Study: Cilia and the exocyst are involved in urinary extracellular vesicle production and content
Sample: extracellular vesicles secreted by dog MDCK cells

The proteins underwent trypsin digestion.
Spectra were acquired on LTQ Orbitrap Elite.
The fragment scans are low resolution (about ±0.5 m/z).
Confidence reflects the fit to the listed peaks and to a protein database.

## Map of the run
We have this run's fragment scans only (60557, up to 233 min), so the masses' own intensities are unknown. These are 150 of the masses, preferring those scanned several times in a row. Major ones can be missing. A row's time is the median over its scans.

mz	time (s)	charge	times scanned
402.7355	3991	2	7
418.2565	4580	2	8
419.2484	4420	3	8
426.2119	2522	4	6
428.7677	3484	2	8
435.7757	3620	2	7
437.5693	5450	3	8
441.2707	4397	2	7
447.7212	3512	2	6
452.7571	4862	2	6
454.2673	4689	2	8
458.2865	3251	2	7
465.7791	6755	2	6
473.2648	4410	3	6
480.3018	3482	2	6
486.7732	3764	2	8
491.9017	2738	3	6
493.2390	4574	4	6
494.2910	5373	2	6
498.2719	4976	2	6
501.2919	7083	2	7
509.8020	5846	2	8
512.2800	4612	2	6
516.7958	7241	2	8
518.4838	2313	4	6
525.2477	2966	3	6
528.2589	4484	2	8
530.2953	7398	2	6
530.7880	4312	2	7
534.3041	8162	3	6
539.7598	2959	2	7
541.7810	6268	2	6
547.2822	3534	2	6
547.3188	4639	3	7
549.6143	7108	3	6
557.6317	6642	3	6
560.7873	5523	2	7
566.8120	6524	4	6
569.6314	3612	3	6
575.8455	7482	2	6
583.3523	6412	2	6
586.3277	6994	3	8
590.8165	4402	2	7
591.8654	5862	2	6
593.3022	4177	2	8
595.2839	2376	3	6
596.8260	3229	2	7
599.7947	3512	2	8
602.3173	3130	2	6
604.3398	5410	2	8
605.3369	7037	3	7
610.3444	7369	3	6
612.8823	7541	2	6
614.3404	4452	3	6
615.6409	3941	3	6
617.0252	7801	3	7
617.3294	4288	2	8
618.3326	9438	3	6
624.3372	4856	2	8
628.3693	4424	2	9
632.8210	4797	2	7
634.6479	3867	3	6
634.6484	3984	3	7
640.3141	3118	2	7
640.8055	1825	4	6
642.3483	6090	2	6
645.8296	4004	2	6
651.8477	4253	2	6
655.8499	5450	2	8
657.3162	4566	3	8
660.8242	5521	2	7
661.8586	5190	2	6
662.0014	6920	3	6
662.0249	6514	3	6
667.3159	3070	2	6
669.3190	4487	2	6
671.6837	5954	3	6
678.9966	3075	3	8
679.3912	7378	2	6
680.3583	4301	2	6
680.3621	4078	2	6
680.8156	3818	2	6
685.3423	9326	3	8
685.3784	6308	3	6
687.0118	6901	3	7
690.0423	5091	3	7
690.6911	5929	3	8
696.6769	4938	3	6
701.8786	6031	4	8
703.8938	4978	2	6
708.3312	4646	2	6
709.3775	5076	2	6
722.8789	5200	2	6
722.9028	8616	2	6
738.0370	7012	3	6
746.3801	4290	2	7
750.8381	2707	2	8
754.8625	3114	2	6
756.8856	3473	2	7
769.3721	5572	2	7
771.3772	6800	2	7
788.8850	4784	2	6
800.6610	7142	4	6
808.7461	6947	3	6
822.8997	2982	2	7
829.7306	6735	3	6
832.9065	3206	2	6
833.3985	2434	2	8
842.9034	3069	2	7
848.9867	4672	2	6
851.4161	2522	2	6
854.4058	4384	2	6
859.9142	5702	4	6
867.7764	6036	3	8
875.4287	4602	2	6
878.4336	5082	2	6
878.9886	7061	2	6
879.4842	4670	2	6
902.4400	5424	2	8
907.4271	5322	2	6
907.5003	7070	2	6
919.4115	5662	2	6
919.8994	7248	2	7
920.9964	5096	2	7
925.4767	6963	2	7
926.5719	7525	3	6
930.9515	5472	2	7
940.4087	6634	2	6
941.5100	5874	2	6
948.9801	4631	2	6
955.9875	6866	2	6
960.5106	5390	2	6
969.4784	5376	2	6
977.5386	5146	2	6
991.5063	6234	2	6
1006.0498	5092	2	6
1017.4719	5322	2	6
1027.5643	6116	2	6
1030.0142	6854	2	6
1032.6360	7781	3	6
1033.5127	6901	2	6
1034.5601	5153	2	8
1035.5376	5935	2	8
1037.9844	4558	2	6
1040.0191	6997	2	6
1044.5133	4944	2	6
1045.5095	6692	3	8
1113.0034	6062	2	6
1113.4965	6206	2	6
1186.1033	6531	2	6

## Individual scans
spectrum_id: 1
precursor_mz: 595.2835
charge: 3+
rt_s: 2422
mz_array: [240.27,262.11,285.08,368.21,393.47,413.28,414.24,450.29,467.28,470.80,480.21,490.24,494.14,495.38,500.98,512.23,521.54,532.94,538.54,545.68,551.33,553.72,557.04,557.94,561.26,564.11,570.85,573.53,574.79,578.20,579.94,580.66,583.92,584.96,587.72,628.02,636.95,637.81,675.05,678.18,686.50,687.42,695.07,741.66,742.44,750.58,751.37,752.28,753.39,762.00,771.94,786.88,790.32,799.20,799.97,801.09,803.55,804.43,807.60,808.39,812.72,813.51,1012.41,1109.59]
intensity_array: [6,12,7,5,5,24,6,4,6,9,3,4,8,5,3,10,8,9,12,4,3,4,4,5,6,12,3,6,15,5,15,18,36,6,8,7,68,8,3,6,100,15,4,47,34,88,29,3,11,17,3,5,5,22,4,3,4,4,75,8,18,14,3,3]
Peaks accounted for: 262.11 [y2 +SR] | 803.55 [y6] | 470.80 [y7 2+ +H] | 557.04 [y9 2+ +AT] | 636.95 [y10 2+ +C[+57.0215]] | 686.50 [y11 2+ +V] | 750.58 [y12 2+ +Q] | 807.60 [y13 2+ +N] | 285.08 [b2 +[+57.0215]-LN] | 413.28 [b3 +Q] | 512.23 [b4 +V] | 1109.59 [b9] | 762.00 [b12 2+ +HFE] | 538.54 [y13 3+ or y4] | 414.24 [b3 13C]
Suggested sequence: [+57.0215]-LNQVC[+57.0215]ATHQHFESR [likely]
From: Unconventional myosin-Ib (MYO1B, A0A8C0YZX8), if the peptide is right

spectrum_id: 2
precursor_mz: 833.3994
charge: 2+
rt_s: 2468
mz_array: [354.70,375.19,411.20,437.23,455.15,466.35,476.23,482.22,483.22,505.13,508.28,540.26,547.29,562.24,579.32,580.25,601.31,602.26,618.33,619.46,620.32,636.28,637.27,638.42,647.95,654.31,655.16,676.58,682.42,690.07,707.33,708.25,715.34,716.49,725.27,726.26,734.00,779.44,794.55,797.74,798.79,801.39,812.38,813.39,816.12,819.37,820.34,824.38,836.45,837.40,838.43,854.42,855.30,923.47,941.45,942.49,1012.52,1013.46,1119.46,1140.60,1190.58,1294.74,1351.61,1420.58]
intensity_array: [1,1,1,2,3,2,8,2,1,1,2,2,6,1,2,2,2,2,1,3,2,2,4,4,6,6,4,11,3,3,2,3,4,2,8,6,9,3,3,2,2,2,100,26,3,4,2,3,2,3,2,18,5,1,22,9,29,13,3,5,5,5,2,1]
Peaks accounted for: 375.19 [y3 +EAR] | 476.23 [y4 +T] | 547.29 [y5 +A] | 618.33 [y6 +A] | 715.34 [y7 +P] | 812.38 [y8 +P] | 941.45 [y9 +E] | 1012.52 [y10 +A] | 1140.60 [y11 +Q] | 1294.74 [y13 +PG] | 647.95 [y13 2+] | 676.58 [y14 2+ +G] | 734.00 [y15 2+ +D] | 654.31 [b7] | 725.27 [b8 +A] | 854.42 [b9 +E] | 1119.46 [b12 +PPA] | 1190.58 [b13 +A] | 794.55 [y8-H2O] | 637.27 [b7-NH3] | 707.33 [b8-H2O] | 708.25 [b8-NH3] | 836.45 [b9-H2O] | 837.40 [b9-NH3] | 824.38 [precursor-H2O 2+] | 716.49 [y7 13C] | 813.39 [y8 13C] | 838.43 [b9-NH3 13C] | 855.30 [b9 13C] | 942.49 [y9 13C] | 1013.46 [y10 13C]
Suggested sequence: AQDGPGQAEPPAATEAR [confident]
From: Na(+)/H(+) exchange regulatory cofactor NHE-RF (NHERF1, A0A8P0SA85)

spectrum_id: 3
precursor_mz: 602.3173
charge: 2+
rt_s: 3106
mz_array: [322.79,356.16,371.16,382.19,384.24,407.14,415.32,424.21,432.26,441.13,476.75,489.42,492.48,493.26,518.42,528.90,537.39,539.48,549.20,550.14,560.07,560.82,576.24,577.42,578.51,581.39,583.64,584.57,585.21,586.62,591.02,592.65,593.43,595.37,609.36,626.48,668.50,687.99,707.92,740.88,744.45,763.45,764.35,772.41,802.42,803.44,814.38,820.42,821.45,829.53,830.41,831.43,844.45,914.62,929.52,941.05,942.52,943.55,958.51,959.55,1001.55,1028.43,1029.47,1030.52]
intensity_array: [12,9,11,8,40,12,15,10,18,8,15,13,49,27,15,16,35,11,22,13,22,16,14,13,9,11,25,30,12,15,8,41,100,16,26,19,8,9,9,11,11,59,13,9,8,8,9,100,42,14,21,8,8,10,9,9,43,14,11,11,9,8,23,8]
Peaks accounted for: 432.26 [y4] | 595.37 [y5 +Y] | 763.45 [y7 +PA] | 820.42 [y8 +G] | 384.24 [b3 +[+42.0106]-ANR] | 441.13 [b4 +G] | 609.36 [b6 +PA] | 772.41 [b7 +Y] | 829.53 [b8 +G] | 942.52 [b9 +L] | 1029.47 [b10 +S] | 802.42 [y8-H2O] | 803.44 [y8-NH3] | 958.51 [y9-H2O] | 424.21 [b4-NH3] | 356.16 [a3] | 415.32 [y4-NH3 or b8 2+] | 593.43 [precursor-H2O 2+] | 764.35 [y7 13C] | 821.45 [y8 13C] | 943.55 [b9 13C] | 1030.52 [b10 13C]
Suggested sequence: [+42.0106]-ANRGPAYGLSR [confident]
From: Transgelin (TAGLN2, A0A8P0T0V1)

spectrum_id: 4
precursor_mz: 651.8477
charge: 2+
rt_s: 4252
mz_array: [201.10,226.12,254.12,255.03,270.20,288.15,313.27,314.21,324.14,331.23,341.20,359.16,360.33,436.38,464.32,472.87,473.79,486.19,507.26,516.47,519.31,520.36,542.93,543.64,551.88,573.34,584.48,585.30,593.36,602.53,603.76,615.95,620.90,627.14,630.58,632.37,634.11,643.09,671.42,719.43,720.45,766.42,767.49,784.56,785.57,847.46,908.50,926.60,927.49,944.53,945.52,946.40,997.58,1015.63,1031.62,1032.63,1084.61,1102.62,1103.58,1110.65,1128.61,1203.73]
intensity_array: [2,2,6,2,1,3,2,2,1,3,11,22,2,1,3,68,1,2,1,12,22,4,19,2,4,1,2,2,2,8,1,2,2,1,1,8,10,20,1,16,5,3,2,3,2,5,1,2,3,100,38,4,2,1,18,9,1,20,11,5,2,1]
Peaks accounted for: 288.15 [y2 +LR] | 519.31 [y4 +C[+57.0215]A] | 632.37 [y5 +L] | 719.43 [y6 +S] | 847.46 [y7 +Q] | 944.53 [y8 +P] | 472.87 [y8 2+] | 1031.62 [y9 +S] | 516.47 [y9 2+] | 1102.62 [y10 +A] | 551.88 [y10 2+] | 602.53 [y11 2+ +T] | 201.10 [b2 +VT] | 784.56 [b8] | 1128.61 [b11 +C[+57.0215]AL] | 542.93 [y10-H2O 2+] | 254.12 [b3-H2O] | 341.20 [b4-H2O] | 766.42 [b8-H2O] | 997.58 [b10-H2O] | 1110.65 [b11-H2O] | 331.23 [a4] | 359.16 [b4 or y3] | 643.09 [precursor-H2O 2+] | 520.36 [y4 13C] | 720.45 [y6 13C] | 945.52 [y8 13C] | 1032.63 [y9 13C] | 1103.58 [y10 13C]
Suggested sequence: VTASPQSLC[+57.0215]ALR [confident]
From: Alpha-2-macroglobulin (A2M, Q7SIH1, Bos taurus), a common contaminant

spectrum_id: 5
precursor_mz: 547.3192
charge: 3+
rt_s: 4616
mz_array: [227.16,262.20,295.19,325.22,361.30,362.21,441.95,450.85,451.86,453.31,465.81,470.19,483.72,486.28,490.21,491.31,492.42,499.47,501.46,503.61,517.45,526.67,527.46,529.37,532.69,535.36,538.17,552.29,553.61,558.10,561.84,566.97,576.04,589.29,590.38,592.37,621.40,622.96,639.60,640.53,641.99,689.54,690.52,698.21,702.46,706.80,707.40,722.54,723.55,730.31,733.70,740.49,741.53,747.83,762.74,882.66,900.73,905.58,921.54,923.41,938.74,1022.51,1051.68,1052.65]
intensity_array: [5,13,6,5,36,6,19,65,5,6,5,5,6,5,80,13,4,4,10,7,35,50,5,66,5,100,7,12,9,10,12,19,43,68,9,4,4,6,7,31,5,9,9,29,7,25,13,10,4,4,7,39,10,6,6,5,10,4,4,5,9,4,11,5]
Peaks accounted for: 262.20 [y2 +SR] | 361.30 [y3 +V] | 490.21 [y4 +E] | 589.29 [y5 +V] | 702.46 [y6 +L] | 900.73 [y8 +PT] | 450.85 [y8 2+] | 501.46 [y9 2+ +T] | 706.80 [y13 2+] | 325.22 [b3 +KVP] | 453.31 [b4 +Q] | 227.16 [b4 2+] | 552.29 [b5 +V] | 639.60 [b6 +S] | 740.49 [b7 +T] | 938.74 [b9 +PT] | 1051.68 [b10 +L] | 526.67 [b10 2+] | 576.04 [b11 2+ +V] | 640.53 [b12 2+ +E] | 733.70 [b14 2+ +VS] | 441.95 [y8-H2O 2+] | 698.21 [y13-H2O 2+] | 535.36 [b5-NH3] | 621.40 [b6-H2O] | 722.54 [b7-H2O] | 517.45 [b10-H2O 2+] | 566.97 [b11-H2O 2+] | 362.21 [y3 13C] | 491.31 [y4 13C] | 590.38 [y5 13C] | 723.55 [b7-H2O 13C] | 741.53 [b7 13C] | 1052.65 [b10 13C]
Suggested sequence: KVPQVSTPTLVEVSR [confident]
From: Albumin (ALB, P02769, Bos taurus), a common contaminant

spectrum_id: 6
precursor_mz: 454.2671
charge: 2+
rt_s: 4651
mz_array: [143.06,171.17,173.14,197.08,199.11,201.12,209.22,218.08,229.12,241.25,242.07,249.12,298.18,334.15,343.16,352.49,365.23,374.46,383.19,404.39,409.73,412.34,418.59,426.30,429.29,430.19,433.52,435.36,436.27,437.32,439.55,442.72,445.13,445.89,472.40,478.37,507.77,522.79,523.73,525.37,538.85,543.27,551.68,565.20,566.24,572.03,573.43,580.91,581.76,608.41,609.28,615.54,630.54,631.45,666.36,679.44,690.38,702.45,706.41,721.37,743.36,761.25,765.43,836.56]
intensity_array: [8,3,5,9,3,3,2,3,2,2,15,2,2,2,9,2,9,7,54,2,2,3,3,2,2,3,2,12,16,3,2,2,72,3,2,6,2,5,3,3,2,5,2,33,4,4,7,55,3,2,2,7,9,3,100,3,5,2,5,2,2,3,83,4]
Peaks accounted for: 218.08 [y2 +AK] | 365.23 [y3 +F] | 478.37 [y4 +L] | 565.20 [y5 +S] | 666.36 [y6 +T] | 765.43 [y7 +V] | 383.19 [y7 2+] | 836.56 [y8 +A] | 143.06 [b2 +AA] | 242.07 [b3 +V] | 343.16 [b4 +T] | 430.19 [b5 +S] | 543.27 [b6 +L] | 690.38 [b7 +F] | 201.12 [y2-NH3] | 525.37 [b6-H2O] | 445.13 [precursor-H2O 2+] | 566.24 [y5 13C]
Suggested sequence: AAVTSLFAK [confident]
From: Hemoglobin fetal subunit beta (P02081, Bos taurus) (or a close relative), a common contaminant

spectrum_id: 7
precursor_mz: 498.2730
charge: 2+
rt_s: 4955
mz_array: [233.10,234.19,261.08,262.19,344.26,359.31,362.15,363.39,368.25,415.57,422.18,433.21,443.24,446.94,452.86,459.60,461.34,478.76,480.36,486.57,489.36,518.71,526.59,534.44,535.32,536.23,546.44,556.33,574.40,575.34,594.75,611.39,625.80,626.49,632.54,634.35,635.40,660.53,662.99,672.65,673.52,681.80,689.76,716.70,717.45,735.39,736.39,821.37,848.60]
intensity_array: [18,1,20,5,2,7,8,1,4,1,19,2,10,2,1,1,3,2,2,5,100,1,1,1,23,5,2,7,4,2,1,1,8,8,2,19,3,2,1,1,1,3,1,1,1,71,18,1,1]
Peaks accounted for: 262.19 [y2 +SR] | 422.18 [y3 +C[+57.0215]] | 535.32 [y4 +L] | 634.35 [y5 +V] | 735.39 [y6 +T] | 368.25 [y6 2+] | 261.08 [b2 +FL] | 362.15 [b3 +T] | 461.34 [b4 +V] | 574.40 [b5 +L] | 443.24 [b4-H2O] | 556.33 [b5-H2O] | 233.10 [a2] | 433.21 [a4] | 546.44 [a5] | 489.36 [precursor-H2O 2+] | 536.23 [y4 13C] | 575.34 [b5 13C] | 635.40 [y5 13C] | 736.39 [y6 13C]
Suggested sequence: FLTVLC[+57.0215]SR [confident]
From: Annexin (ANXA4, A0A8C0P162)

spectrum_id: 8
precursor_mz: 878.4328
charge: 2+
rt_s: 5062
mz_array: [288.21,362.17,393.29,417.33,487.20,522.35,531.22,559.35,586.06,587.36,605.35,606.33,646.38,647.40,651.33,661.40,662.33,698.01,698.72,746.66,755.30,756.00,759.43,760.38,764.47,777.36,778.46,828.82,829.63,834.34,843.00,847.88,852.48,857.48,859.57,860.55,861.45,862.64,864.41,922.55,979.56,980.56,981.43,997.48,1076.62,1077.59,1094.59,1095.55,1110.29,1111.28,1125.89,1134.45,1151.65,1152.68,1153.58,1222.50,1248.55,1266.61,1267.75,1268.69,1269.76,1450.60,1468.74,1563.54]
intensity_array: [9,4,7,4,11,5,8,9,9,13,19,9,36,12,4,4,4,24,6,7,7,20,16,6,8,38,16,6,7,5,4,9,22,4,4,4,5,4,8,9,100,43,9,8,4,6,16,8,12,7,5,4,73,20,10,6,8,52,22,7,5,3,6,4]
Peaks accounted for: 288.21 [y2 +LR] | 417.33 [y3 +E] | 559.35 [y5 +AA] | 646.38 [y6 +S] | 759.43 [y7 +I] | 922.55 [y8 +Y] | 979.56 [y9 +G] | 1094.59 [y10 +N[+0.9840]] | 1151.65 [y11 +G] | 1266.61 [y12 +D] | 698.01 [y13 2+ +K] | 755.30 [y14 2+ +D] | 362.17 [b3 +VFD] | 605.35 [b5 +KD] | 662.33 [b6 +G] | 777.36 [b7 +N[+0.9840]] | 834.34 [b8 +G] | 997.48 [b9 +Y] | 1468.74 [b14] | 1076.62 [y10-H2O] | 1077.59 [y10-NH3] | 1248.55 [y12-H2O] | 587.36 [b5-H2O] | 1450.60 [b14-H2O] | 606.33 [b5 13C] | 647.40 [y6 13C] | 778.46 [b7 13C] | 980.56 [y9 13C] | 1095.55 [y10 13C] | 1152.68 [y11 13C] | 1267.75 [y12 13C]
Suggested sequence: VFDKDGN[+0.9840]GYISAAELR [confident]
From: Calmodulin 1 (CALM1, A0A8P0TI78)

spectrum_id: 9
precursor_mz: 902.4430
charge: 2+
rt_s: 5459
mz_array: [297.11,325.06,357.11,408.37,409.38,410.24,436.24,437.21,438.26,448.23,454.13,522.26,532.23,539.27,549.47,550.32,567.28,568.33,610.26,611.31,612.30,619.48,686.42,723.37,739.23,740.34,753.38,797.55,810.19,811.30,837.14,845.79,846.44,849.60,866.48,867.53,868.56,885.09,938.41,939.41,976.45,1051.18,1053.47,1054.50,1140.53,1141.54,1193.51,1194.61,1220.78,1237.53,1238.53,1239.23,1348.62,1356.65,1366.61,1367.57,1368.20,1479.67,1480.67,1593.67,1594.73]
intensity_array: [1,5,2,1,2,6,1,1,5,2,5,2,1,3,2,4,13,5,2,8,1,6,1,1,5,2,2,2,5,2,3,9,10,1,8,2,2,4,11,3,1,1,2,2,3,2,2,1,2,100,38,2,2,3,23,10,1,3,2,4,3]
Peaks accounted for: 448.23 [y3 +LC[+57.0215]R] | 611.31 [y4 +Y] | 739.23 [y5 +Q] | 938.41 [y7 +QA] | 1140.53 [y9 +SD] | 1237.53 [y10 +P] | 619.48 [y10 2+] | 1366.61 [y11 +E] | 1479.67 [y12 +I] | 1593.67 [y13 +N] | 797.55 [y13 2+] | 845.79 [y14 2+ +P] | 325.06 [b3 +LPN] | 438.26 [b4 +I] | 567.28 [b5 +E] | 866.48 [b8 +PSD] | 1193.51 [b11 +QAQ] | 1356.65 [b12 +Y] | 1348.62 [y11-H2O] | 550.32 [b5-NH3] | 976.45 [b9-H2O] | 410.24 [a4] | 539.27 [a5] | 568.33 [b5 13C] | 612.30 [y4 13C] | 740.34 [y5 13C] | 867.53 [b8 13C] | 939.41 [y7 13C] | 1141.54 [y9 13C] | 1194.61 [b11 13C] | 1238.53 [y10 13C] | 1367.57 [y11 13C] | 1480.67 [y12 13C] | 1594.73 [y13 13C]
Suggested sequence: LPNIEPSDQAQYLC[+57.0215]R [confident]
From: Basement membrane-specific heparan sulfate proteoglycan core protein (A0A8C0RWF7)

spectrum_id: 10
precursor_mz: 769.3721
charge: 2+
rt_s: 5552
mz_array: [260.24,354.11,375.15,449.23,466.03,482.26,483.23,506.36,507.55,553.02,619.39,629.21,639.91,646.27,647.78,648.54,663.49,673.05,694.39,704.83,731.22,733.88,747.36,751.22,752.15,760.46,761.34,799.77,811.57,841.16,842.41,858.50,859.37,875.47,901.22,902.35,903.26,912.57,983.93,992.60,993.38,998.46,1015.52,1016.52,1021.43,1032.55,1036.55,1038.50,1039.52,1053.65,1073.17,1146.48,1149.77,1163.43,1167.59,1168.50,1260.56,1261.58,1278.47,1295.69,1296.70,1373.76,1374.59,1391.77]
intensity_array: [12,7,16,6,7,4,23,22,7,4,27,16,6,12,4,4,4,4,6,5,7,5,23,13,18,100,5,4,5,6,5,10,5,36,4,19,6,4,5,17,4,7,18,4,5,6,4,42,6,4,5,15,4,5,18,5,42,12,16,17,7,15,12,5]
Peaks accounted for: 260.24 [y2 +IK] | 375.15 [y3 +D] | 506.36 [y4 +M] | 619.39 [y5 +L] | 747.36 [y6 +Q] | 875.47 [y7 +Q] | 1038.50 [y8 +Y] | 1167.59 [y9 +E] | 1295.69 [y10 +Q] | 1032.55 [b8] | 1163.43 [b9 +M] | 1278.47 [b10 +D] | 858.50 [y7-NH3] | 1021.43 [y8-NH3] | 354.11 [b3-NH3] | 482.26 [b4-H2O] | 483.23 [b4-NH3] | 646.27 [b5-NH3] | 902.35 [b7-NH3] | 1015.52 [b8-NH3] | 1146.48 [b9-NH3] | 1260.56 [b10-H2O] | 1373.76 [b11-H2O] | 760.46 [precursor-H2O 2+] | 507.55 [y4 13C] | 859.37 [y7-NH3 13C] | 903.26 [b7-NH3 13C] | 1016.52 [b8-NH3 13C] | 1039.52 [y8 13C] | 1168.50 [y9 13C] | 1261.58 [b10-H2O 13C] | 1296.70 [y10 13C]
Suggested sequence: QNQEYQQLMDIK [confident]
From: Keratin, type I cytoskeletal 19 (KRT14, A0A8I3NXE8) (or a close relative)

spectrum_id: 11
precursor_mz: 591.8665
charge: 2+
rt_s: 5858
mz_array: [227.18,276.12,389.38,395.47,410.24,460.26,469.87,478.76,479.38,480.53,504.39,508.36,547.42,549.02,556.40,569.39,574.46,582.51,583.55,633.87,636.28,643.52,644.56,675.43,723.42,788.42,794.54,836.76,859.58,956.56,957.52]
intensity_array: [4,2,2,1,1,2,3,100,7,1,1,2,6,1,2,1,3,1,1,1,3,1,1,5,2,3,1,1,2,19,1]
Peaks accounted for: 276.12 [y2 +TR] | 389.38 [y3 +I] | 460.26 [y4 +A] | 547.42 [y5 +S] | 675.43 [y6 +Q] | 788.42 [y7 +L] | 956.56 [y9 +PA] | 478.76 [y9 2+] | 227.18 [b2 +LL] | 508.36 [b5 +PAL] | 636.28 [b6 +Q] | 723.42 [b7 +S] | 469.87 [y9-H2O 2+] | 957.52 [y9 13C]
Suggested sequence: LLPALQSAITR [confident]
From: aldehyde dehydrogenase [NAD(P)(+)] (ALDH3B1, A0A8I3N6Z5)

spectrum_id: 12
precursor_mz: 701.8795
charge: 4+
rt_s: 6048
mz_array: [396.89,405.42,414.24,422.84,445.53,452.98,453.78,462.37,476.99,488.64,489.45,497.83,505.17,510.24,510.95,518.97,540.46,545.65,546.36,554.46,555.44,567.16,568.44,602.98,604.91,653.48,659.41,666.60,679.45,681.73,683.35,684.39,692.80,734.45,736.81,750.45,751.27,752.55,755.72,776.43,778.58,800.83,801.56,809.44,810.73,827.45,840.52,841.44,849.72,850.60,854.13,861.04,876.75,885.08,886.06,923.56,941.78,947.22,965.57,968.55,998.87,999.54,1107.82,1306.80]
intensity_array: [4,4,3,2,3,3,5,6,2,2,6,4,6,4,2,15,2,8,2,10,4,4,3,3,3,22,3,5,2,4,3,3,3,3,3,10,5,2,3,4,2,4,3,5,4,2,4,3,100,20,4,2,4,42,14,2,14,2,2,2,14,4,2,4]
Peaks accounted for: 489.45 [y4] | 750.45 [y6 +FN] | 849.72 [y15 2+] | 885.08 [y16 2+ +A] | 941.78 [y17 2+ +L] | 998.87 [y18 2+ +N] | 568.44 [b5] | 809.44 [b7 +LQ] | 923.56 [b8 +N] | 518.97 [b9 2+ +L] | 1107.82 [b10 +A] | 554.46 [b10 2+] | 653.48 [y11 2+ or a6] | 751.27 [y6 13C]
Suggested sequence: RKPADLQNLAPGTHPPFITFNNEVK [confident]
From: Chloride intracellular channel protein (A0A8C0PSU8)

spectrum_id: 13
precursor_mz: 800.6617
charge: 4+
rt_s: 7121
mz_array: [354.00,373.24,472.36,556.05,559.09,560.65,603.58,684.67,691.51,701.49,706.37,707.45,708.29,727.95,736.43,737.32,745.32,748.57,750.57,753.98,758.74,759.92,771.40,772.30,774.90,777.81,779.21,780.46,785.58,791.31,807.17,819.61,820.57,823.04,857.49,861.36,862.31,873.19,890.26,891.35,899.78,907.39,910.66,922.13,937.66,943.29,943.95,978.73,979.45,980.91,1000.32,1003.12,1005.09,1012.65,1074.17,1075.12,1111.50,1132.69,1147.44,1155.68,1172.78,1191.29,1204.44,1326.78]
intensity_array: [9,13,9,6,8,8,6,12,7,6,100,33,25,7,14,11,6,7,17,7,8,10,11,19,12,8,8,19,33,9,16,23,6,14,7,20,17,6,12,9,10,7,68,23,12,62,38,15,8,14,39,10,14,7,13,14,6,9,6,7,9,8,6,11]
Peaks accounted for: 706.37 [y6] | 354.00 [y6 2+] | 819.61 [y7 +L] | 556.05 [y10 2+ +GYA] | 758.74 [y13 2+ +IYE] | 807.17 [y14 2+ +P] | 907.39 [y16 2+ +TV] | 684.67 [y18 3+ +TH] | 774.90 [y21 3+ +DGV] | 823.04 [y23 3+ +SG] | 943.29 [y26 3+ +VM[+15.9949]D] | 1000.32 [y28 3+ +GI] | 373.24 [b4] | 745.32 [b15 2+] | 899.78 [b18 2+ +VPI] | 1074.17 [b21 2+ +YEG] | 1155.68 [b22 2+ +Y] | 1191.29 [b23 2+ +A] | 785.58 [b16-H2O 2+] | 472.36 [y4 or b5] | 861.36 [y24 3+ or b9-NH3] | 980.91 [b19 2+ or y27 3+] | 707.45 [y6 13C] | 820.57 [y7 13C]
Suggested sequence: TTGIVM[+15.9949]DSGDGVTHTVPIYEGYALPHAILR [confident]
From: Actin, cytoplasmic 1 (ACTB, O18840)

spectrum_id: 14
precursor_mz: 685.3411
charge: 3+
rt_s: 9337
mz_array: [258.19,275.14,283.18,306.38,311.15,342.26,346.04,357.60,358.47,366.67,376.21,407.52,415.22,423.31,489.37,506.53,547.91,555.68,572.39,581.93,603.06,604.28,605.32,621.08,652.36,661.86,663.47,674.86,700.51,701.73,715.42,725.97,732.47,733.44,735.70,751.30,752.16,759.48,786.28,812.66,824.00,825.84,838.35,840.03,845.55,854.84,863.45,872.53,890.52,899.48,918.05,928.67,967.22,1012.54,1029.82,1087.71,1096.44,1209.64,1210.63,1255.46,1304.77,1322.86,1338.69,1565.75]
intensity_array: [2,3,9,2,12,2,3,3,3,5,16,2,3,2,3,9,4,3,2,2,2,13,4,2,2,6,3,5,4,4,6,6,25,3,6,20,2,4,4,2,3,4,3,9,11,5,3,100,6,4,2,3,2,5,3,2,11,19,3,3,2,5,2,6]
Peaks accounted for: 275.14 [y2 +QK] | 376.21 [y3 +T] | 489.37 [y4 +I] | 604.28 [y5 +D] | 732.47 [y6 +Q] | 845.55 [y7 +I] | 423.31 [y7 2+] | 1087.71 [y9 +EL] | 759.48 [y13 2+] | 824.00 [y14 2+ +E] | 872.53 [y15 2+ +P] | 311.15 [b2 +FY] | 751.30 [b6] | 838.35 [b7 +S] | 1096.44 [b9 +EE] | 1209.64 [b10 +L] | 661.86 [b11 2+ +I] | 725.97 [b12 2+ +Q] | 1565.75 [b13 +D] | 840.03 [b14 2+ +I] | 890.52 [b15 2+ +T] | 715.42 [y6-NH3] | 283.18 [a2] | 752.16 [b6 13C] | 1210.63 [b10 13C]
Suggested sequence: FYPEDVSEELIQDITQK [confident]
From: Ezrin (EZR, A0A8C0NG72)

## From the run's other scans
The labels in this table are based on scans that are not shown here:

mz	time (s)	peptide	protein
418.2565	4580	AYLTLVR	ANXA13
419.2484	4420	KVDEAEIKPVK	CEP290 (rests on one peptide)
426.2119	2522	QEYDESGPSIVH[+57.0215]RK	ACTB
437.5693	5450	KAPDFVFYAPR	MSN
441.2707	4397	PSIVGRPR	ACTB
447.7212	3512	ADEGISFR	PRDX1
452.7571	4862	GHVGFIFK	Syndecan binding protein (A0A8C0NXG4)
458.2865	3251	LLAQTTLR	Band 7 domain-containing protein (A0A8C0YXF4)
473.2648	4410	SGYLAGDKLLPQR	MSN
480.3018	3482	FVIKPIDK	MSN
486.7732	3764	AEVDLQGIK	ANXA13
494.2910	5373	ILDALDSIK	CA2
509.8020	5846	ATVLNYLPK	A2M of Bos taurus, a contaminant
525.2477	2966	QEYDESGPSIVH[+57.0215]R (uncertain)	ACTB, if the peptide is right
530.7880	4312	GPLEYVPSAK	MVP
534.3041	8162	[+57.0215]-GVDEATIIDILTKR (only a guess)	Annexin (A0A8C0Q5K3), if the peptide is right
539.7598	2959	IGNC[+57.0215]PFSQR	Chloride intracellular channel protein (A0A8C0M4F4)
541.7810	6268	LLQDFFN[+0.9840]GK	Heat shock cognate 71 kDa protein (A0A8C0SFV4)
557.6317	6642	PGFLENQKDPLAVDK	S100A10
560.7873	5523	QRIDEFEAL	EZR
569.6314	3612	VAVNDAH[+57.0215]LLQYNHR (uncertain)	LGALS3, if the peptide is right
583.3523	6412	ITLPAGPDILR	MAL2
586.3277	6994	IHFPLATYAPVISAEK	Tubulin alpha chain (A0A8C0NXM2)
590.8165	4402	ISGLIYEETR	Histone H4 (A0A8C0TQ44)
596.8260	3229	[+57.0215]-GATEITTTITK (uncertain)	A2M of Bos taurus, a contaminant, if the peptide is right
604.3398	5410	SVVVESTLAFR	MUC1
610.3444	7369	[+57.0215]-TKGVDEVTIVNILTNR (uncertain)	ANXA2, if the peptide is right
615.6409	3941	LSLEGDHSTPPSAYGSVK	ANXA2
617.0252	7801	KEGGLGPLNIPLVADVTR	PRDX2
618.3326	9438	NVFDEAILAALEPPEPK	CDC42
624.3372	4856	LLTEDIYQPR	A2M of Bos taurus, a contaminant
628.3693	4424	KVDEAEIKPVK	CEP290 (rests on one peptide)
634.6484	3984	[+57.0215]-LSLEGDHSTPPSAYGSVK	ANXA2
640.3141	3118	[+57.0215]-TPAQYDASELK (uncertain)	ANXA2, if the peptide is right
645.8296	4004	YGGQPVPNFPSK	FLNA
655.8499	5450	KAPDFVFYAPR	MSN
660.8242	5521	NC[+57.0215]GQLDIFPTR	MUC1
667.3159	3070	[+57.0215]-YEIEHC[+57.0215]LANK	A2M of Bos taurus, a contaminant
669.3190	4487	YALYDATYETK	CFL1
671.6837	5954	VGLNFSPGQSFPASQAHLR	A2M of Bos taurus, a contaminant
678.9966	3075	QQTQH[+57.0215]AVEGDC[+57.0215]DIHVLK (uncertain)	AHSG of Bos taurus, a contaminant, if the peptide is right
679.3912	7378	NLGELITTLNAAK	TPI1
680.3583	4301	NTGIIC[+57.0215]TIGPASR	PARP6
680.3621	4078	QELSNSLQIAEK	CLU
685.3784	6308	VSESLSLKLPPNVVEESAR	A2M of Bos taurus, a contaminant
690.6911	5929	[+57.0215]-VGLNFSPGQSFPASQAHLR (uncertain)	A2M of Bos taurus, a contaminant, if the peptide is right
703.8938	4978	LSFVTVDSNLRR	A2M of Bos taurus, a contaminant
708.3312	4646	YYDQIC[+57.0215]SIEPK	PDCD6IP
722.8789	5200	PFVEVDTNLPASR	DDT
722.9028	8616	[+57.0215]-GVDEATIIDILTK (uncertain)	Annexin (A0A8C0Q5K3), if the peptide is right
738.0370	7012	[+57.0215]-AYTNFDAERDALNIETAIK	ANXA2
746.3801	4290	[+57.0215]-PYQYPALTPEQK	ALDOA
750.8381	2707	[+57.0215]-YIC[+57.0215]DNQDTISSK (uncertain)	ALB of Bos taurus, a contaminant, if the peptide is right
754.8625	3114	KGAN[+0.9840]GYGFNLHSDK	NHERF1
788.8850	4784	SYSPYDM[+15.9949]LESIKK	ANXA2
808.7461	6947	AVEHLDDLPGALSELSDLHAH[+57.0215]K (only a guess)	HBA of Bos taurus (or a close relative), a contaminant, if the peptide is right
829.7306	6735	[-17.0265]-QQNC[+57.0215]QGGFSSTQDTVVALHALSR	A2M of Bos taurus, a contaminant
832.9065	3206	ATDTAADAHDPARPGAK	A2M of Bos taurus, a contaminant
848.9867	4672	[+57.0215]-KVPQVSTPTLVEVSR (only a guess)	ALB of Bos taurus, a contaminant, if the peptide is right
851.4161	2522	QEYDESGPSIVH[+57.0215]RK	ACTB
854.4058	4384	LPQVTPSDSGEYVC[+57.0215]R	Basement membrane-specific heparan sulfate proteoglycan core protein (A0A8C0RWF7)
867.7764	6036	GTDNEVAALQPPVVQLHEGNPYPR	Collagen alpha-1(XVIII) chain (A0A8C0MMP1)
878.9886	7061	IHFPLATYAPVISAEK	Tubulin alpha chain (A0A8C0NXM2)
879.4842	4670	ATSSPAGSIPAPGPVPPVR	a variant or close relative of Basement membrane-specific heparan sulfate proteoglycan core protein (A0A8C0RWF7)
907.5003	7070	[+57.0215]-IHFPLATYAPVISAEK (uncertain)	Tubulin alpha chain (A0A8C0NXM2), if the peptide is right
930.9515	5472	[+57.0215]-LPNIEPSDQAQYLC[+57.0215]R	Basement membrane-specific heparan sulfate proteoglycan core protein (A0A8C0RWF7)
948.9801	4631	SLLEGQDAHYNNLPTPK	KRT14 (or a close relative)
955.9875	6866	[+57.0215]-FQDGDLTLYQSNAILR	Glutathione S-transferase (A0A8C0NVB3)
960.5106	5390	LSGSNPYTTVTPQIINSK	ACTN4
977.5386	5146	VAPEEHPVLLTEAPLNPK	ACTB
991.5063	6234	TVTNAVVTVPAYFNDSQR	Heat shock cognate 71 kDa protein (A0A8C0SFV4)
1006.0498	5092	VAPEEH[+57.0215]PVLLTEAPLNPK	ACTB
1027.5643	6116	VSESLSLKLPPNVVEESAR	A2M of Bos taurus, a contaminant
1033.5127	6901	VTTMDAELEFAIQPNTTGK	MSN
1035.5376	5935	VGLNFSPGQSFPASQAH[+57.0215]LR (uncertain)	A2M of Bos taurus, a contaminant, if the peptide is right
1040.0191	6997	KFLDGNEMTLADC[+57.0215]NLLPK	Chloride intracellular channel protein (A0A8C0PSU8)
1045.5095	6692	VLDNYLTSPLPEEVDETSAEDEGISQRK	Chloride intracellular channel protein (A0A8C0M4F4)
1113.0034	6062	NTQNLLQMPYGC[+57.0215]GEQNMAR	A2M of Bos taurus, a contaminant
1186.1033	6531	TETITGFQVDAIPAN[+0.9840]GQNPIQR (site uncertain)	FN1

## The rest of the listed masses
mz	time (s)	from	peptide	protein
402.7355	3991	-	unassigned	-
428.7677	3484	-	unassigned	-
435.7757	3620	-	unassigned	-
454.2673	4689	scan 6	AAVTSLFAK	Hemoglobin fetal subunit beta (P02081) of Bos taurus (or a close relative), a contaminant
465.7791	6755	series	probably an ethoxylated polymer, in a series with steps of C2H4O	-
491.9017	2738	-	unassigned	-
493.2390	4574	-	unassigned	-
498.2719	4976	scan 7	FLTVLC[+57.0215]SR	ANXA4
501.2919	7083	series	probably an ethoxylated polymer, in a series with steps of C2H4O	-
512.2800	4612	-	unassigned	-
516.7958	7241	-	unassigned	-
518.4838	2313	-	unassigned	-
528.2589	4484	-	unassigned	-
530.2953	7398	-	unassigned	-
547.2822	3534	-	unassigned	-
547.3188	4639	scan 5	KVPQVSTPTLVEVSR	ALB of Bos taurus, a contaminant
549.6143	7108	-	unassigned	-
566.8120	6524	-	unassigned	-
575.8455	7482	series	probably an ethoxylated polymer, in a series with steps of C2H4O	-
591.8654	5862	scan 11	LLPALQSAITR	ALDH3B1
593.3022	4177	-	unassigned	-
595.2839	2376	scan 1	[+57.0215]-LNQVC[+57.0215]ATHQHFESR (uncertain)	MYO1B, if the peptide is right
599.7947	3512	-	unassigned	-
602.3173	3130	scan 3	[+42.0106]-ANRGPAYGLSR	TAGLN2
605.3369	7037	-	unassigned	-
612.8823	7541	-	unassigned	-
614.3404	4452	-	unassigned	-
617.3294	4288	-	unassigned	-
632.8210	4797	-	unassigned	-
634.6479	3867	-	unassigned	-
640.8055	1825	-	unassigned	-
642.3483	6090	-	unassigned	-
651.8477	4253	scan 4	VTASPQSLC[+57.0215]ALR	A2M of Bos taurus, a contaminant
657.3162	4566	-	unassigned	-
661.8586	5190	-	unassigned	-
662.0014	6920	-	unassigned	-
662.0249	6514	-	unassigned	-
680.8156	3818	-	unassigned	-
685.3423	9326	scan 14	FYPEDVSEELIQDITQK	EZR
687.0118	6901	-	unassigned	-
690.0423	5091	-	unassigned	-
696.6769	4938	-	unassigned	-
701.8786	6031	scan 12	RKPADLQNLAPGTHPPFITFNNEVK	Chloride intracellular channel protein (A0A8C0PSU8)
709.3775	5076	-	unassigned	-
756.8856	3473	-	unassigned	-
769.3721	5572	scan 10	QNQEYQQLMDIK	KRT14 (or a close relative)
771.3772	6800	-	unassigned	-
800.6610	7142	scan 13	TTGIVM[+15.9949]DSGDGVTHTVPIYEGYALPHAILR	ACTB
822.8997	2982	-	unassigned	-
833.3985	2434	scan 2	AQDGPGQAEPPAATEAR	NHERF1
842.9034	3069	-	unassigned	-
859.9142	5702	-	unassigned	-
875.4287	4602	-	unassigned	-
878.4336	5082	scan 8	VFDKDGN[+0.9840]GYISAAELR	CALM1
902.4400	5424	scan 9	LPNIEPSDQAQYLC[+57.0215]R	Basement membrane-specific heparan sulfate proteoglycan core protein (A0A8C0RWF7)
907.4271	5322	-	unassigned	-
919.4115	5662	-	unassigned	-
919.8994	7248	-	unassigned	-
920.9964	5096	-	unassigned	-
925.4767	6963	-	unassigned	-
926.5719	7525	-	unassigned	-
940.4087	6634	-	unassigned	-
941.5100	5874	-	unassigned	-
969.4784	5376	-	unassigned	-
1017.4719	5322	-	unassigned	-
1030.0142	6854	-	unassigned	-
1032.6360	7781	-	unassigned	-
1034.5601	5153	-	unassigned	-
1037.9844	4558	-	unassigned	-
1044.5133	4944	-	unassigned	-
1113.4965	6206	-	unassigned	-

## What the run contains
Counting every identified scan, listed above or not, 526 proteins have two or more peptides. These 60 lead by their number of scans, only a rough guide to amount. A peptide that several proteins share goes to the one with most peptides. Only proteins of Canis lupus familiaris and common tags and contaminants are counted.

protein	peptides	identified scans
Alpha-2-macroglobulin (A2M, Q7SIH1, Bos taurus), a common contaminant	84	756
Basement membrane-specific heparan sulfate proteoglycan core protein (A0A8C0RWF7)	96	395
Actin, cytoplasmic 1 (ACTB, O18840)	52	344
Albumin (ALB, P02769, Bos taurus), a common contaminant	44	224
Annexin A2 (ANXA2, Q6TEQ7)	37	216
Na(+)/H(+) exchange regulatory cofactor NHE-RF (NHERF1, A0A8P0SA85)	45	214
Moesin (MSN, A0A8C0NFX2)	38	183
Fibronectin (FN1, Q28275)	49	175
Actinin alpha 4 (ACTN4, A0A8C0N644)	49	165
Myosin-9 (MYH9, Q258K2)	56	156
Programmed cell death 6-interacting protein (PDCD6IP, A0A8C0PIN7)	42	141
Syndecan binding protein (LOC119877302, A0A8C0NXG4)	29	141
Annexin (A0A8C0Q5K3)	22	136
Agrin (AGRN, A0A8C0RWB1)	46	133
Heat shock cognate 71 kDa protein (LOC119873859, A0A8C0SFV4)	27	129
Unconventional myosin-Ib (MYO1B, A0A8C0YZX8)	38	125
Tropomyosin 3 (TPM3, A0A8I3NRI7)	35	118
Vimentin (VIM, A0A8C0N8E3)	33	111
Thrombospondin-1 (THBS1, A0A8I3PPU8)	28	108
A kinase-anchoring proteins AKAP-5 and AKAP-12 calmodulin (CaM)-binding domain-containing protein (A0A8C0MW20)	42	104
Tubulin alpha chain (LOC119866377, A0A8C0NXM2)	20	103
Ras GTPase-activating-like protein IQGAP1 (IQGAP1, A0A8C0RAA7)	34	95
Filamin A (FLNA, A0A8C0TBZ3)	34	91
Galectin-3 (LGALS3, P38486)	13	91
Prostaglandin F2 receptor negative regulator (A0A8C0SDY0)	22	88
Ezrin (EZR, A0A8C0NG72)	22	86
Annexin A13 (ANXA13, Q29471)	18	86
Cofilin 1 (CFL1, A0A8C0RK39)	14	84
Unconventional myosin-Id (MYO1D, F1PRN2)	27	75
Histone H4 (LOC119867697, A0A8C0TQ44)	17	74
Filamin B (FLNB, A0A8C0PEU4)	36	72
Pyruvate kinase (PARP6, A0A8C0RMD4)	21	72
Serotransferrin (TF, Q29443, Bos taurus), a common contaminant	27	71
Chloride intracellular channel protein (A0A8C0PSU8)	13	71
Keratin, type II cytoskeletal 8 (KRT8, A0A8C0TLW9)	22	70
Clusterin (CLU, P25473)	16	69
Galectin-3-binding protein (CANT1, A0A8C0RWJ2)	15	67
Myoferlin (MYOF, A0A8C0N0J5)	27	65
Chloride intracellular channel protein (LOC119870527, A0A8C0M4F4)	14	65
Tubulin beta chain (TUBB, A0A8I3MY05)	18	64
Peptidyl-prolyl cis-trans isomerase (A0A8C0SQD8)	14	63
Glyceraldehyde-3-phosphate dehydrogenase (GAPDH, Q28259)	13	62
AHNAK nucleoprotein (AHNAK, A0A8C0MJ24)	27	60
aldehyde dehydrogenase [NAD(P)(+)] (ALDH3B1, A0A8I3N6Z5)	14	60
Peroxiredoxin-1 (PRDX1, A0A8P0N7B2)	14	59
phosphopyruvate hydratase (ENO1, A0A8P0PFC0)	13	59
Guanine nucleotide-binding protein G(i) subunit alpha-2 (GNAI2, P38400)	14	56
Plectin (PLEC, A0A8P0N4L2)	32	55
Tyrosine 3-monooxygenase/tryptophan 5-monooxygenase activation protein zeta (YWHAZ, A0A8I3Q4Y8)	15	55
Solute carrier family 29 member 1 (Augustine blood group) (A0A8C0S8X9)	22	54
aldehyde dehydrogenase (NAD(+)) (ALDH1A1, A0A8C0RUB5)	17	53
F-actin cross-linking protein (ACTN1, A0A8I3RT50)	19	52
Alpha-2-HS-glycoprotein (AHSG, P12763, Bos taurus), a common contaminant	8	51
Clathrin heavy chain (CLTC, A0A8C0MFZ6)	20	50
Epithelial cell adhesion molecule (A0A8C0SCE1)	13	49
Synaptic vesicle membrane protein VAT-1 homolog (VAT1, A0A8C0LX65)	13	49
Periplakin (PPL, A0A8I3P0I4)	26	48
Major vault protein (MVP, A0A8C0SNT7)	20	47
Unconventional myosin-Ic (MYO1C, A0A8I3RXY6)	18	47
Unconventional myosin-VI (MYO6, A0A8P0T9C5)	21	45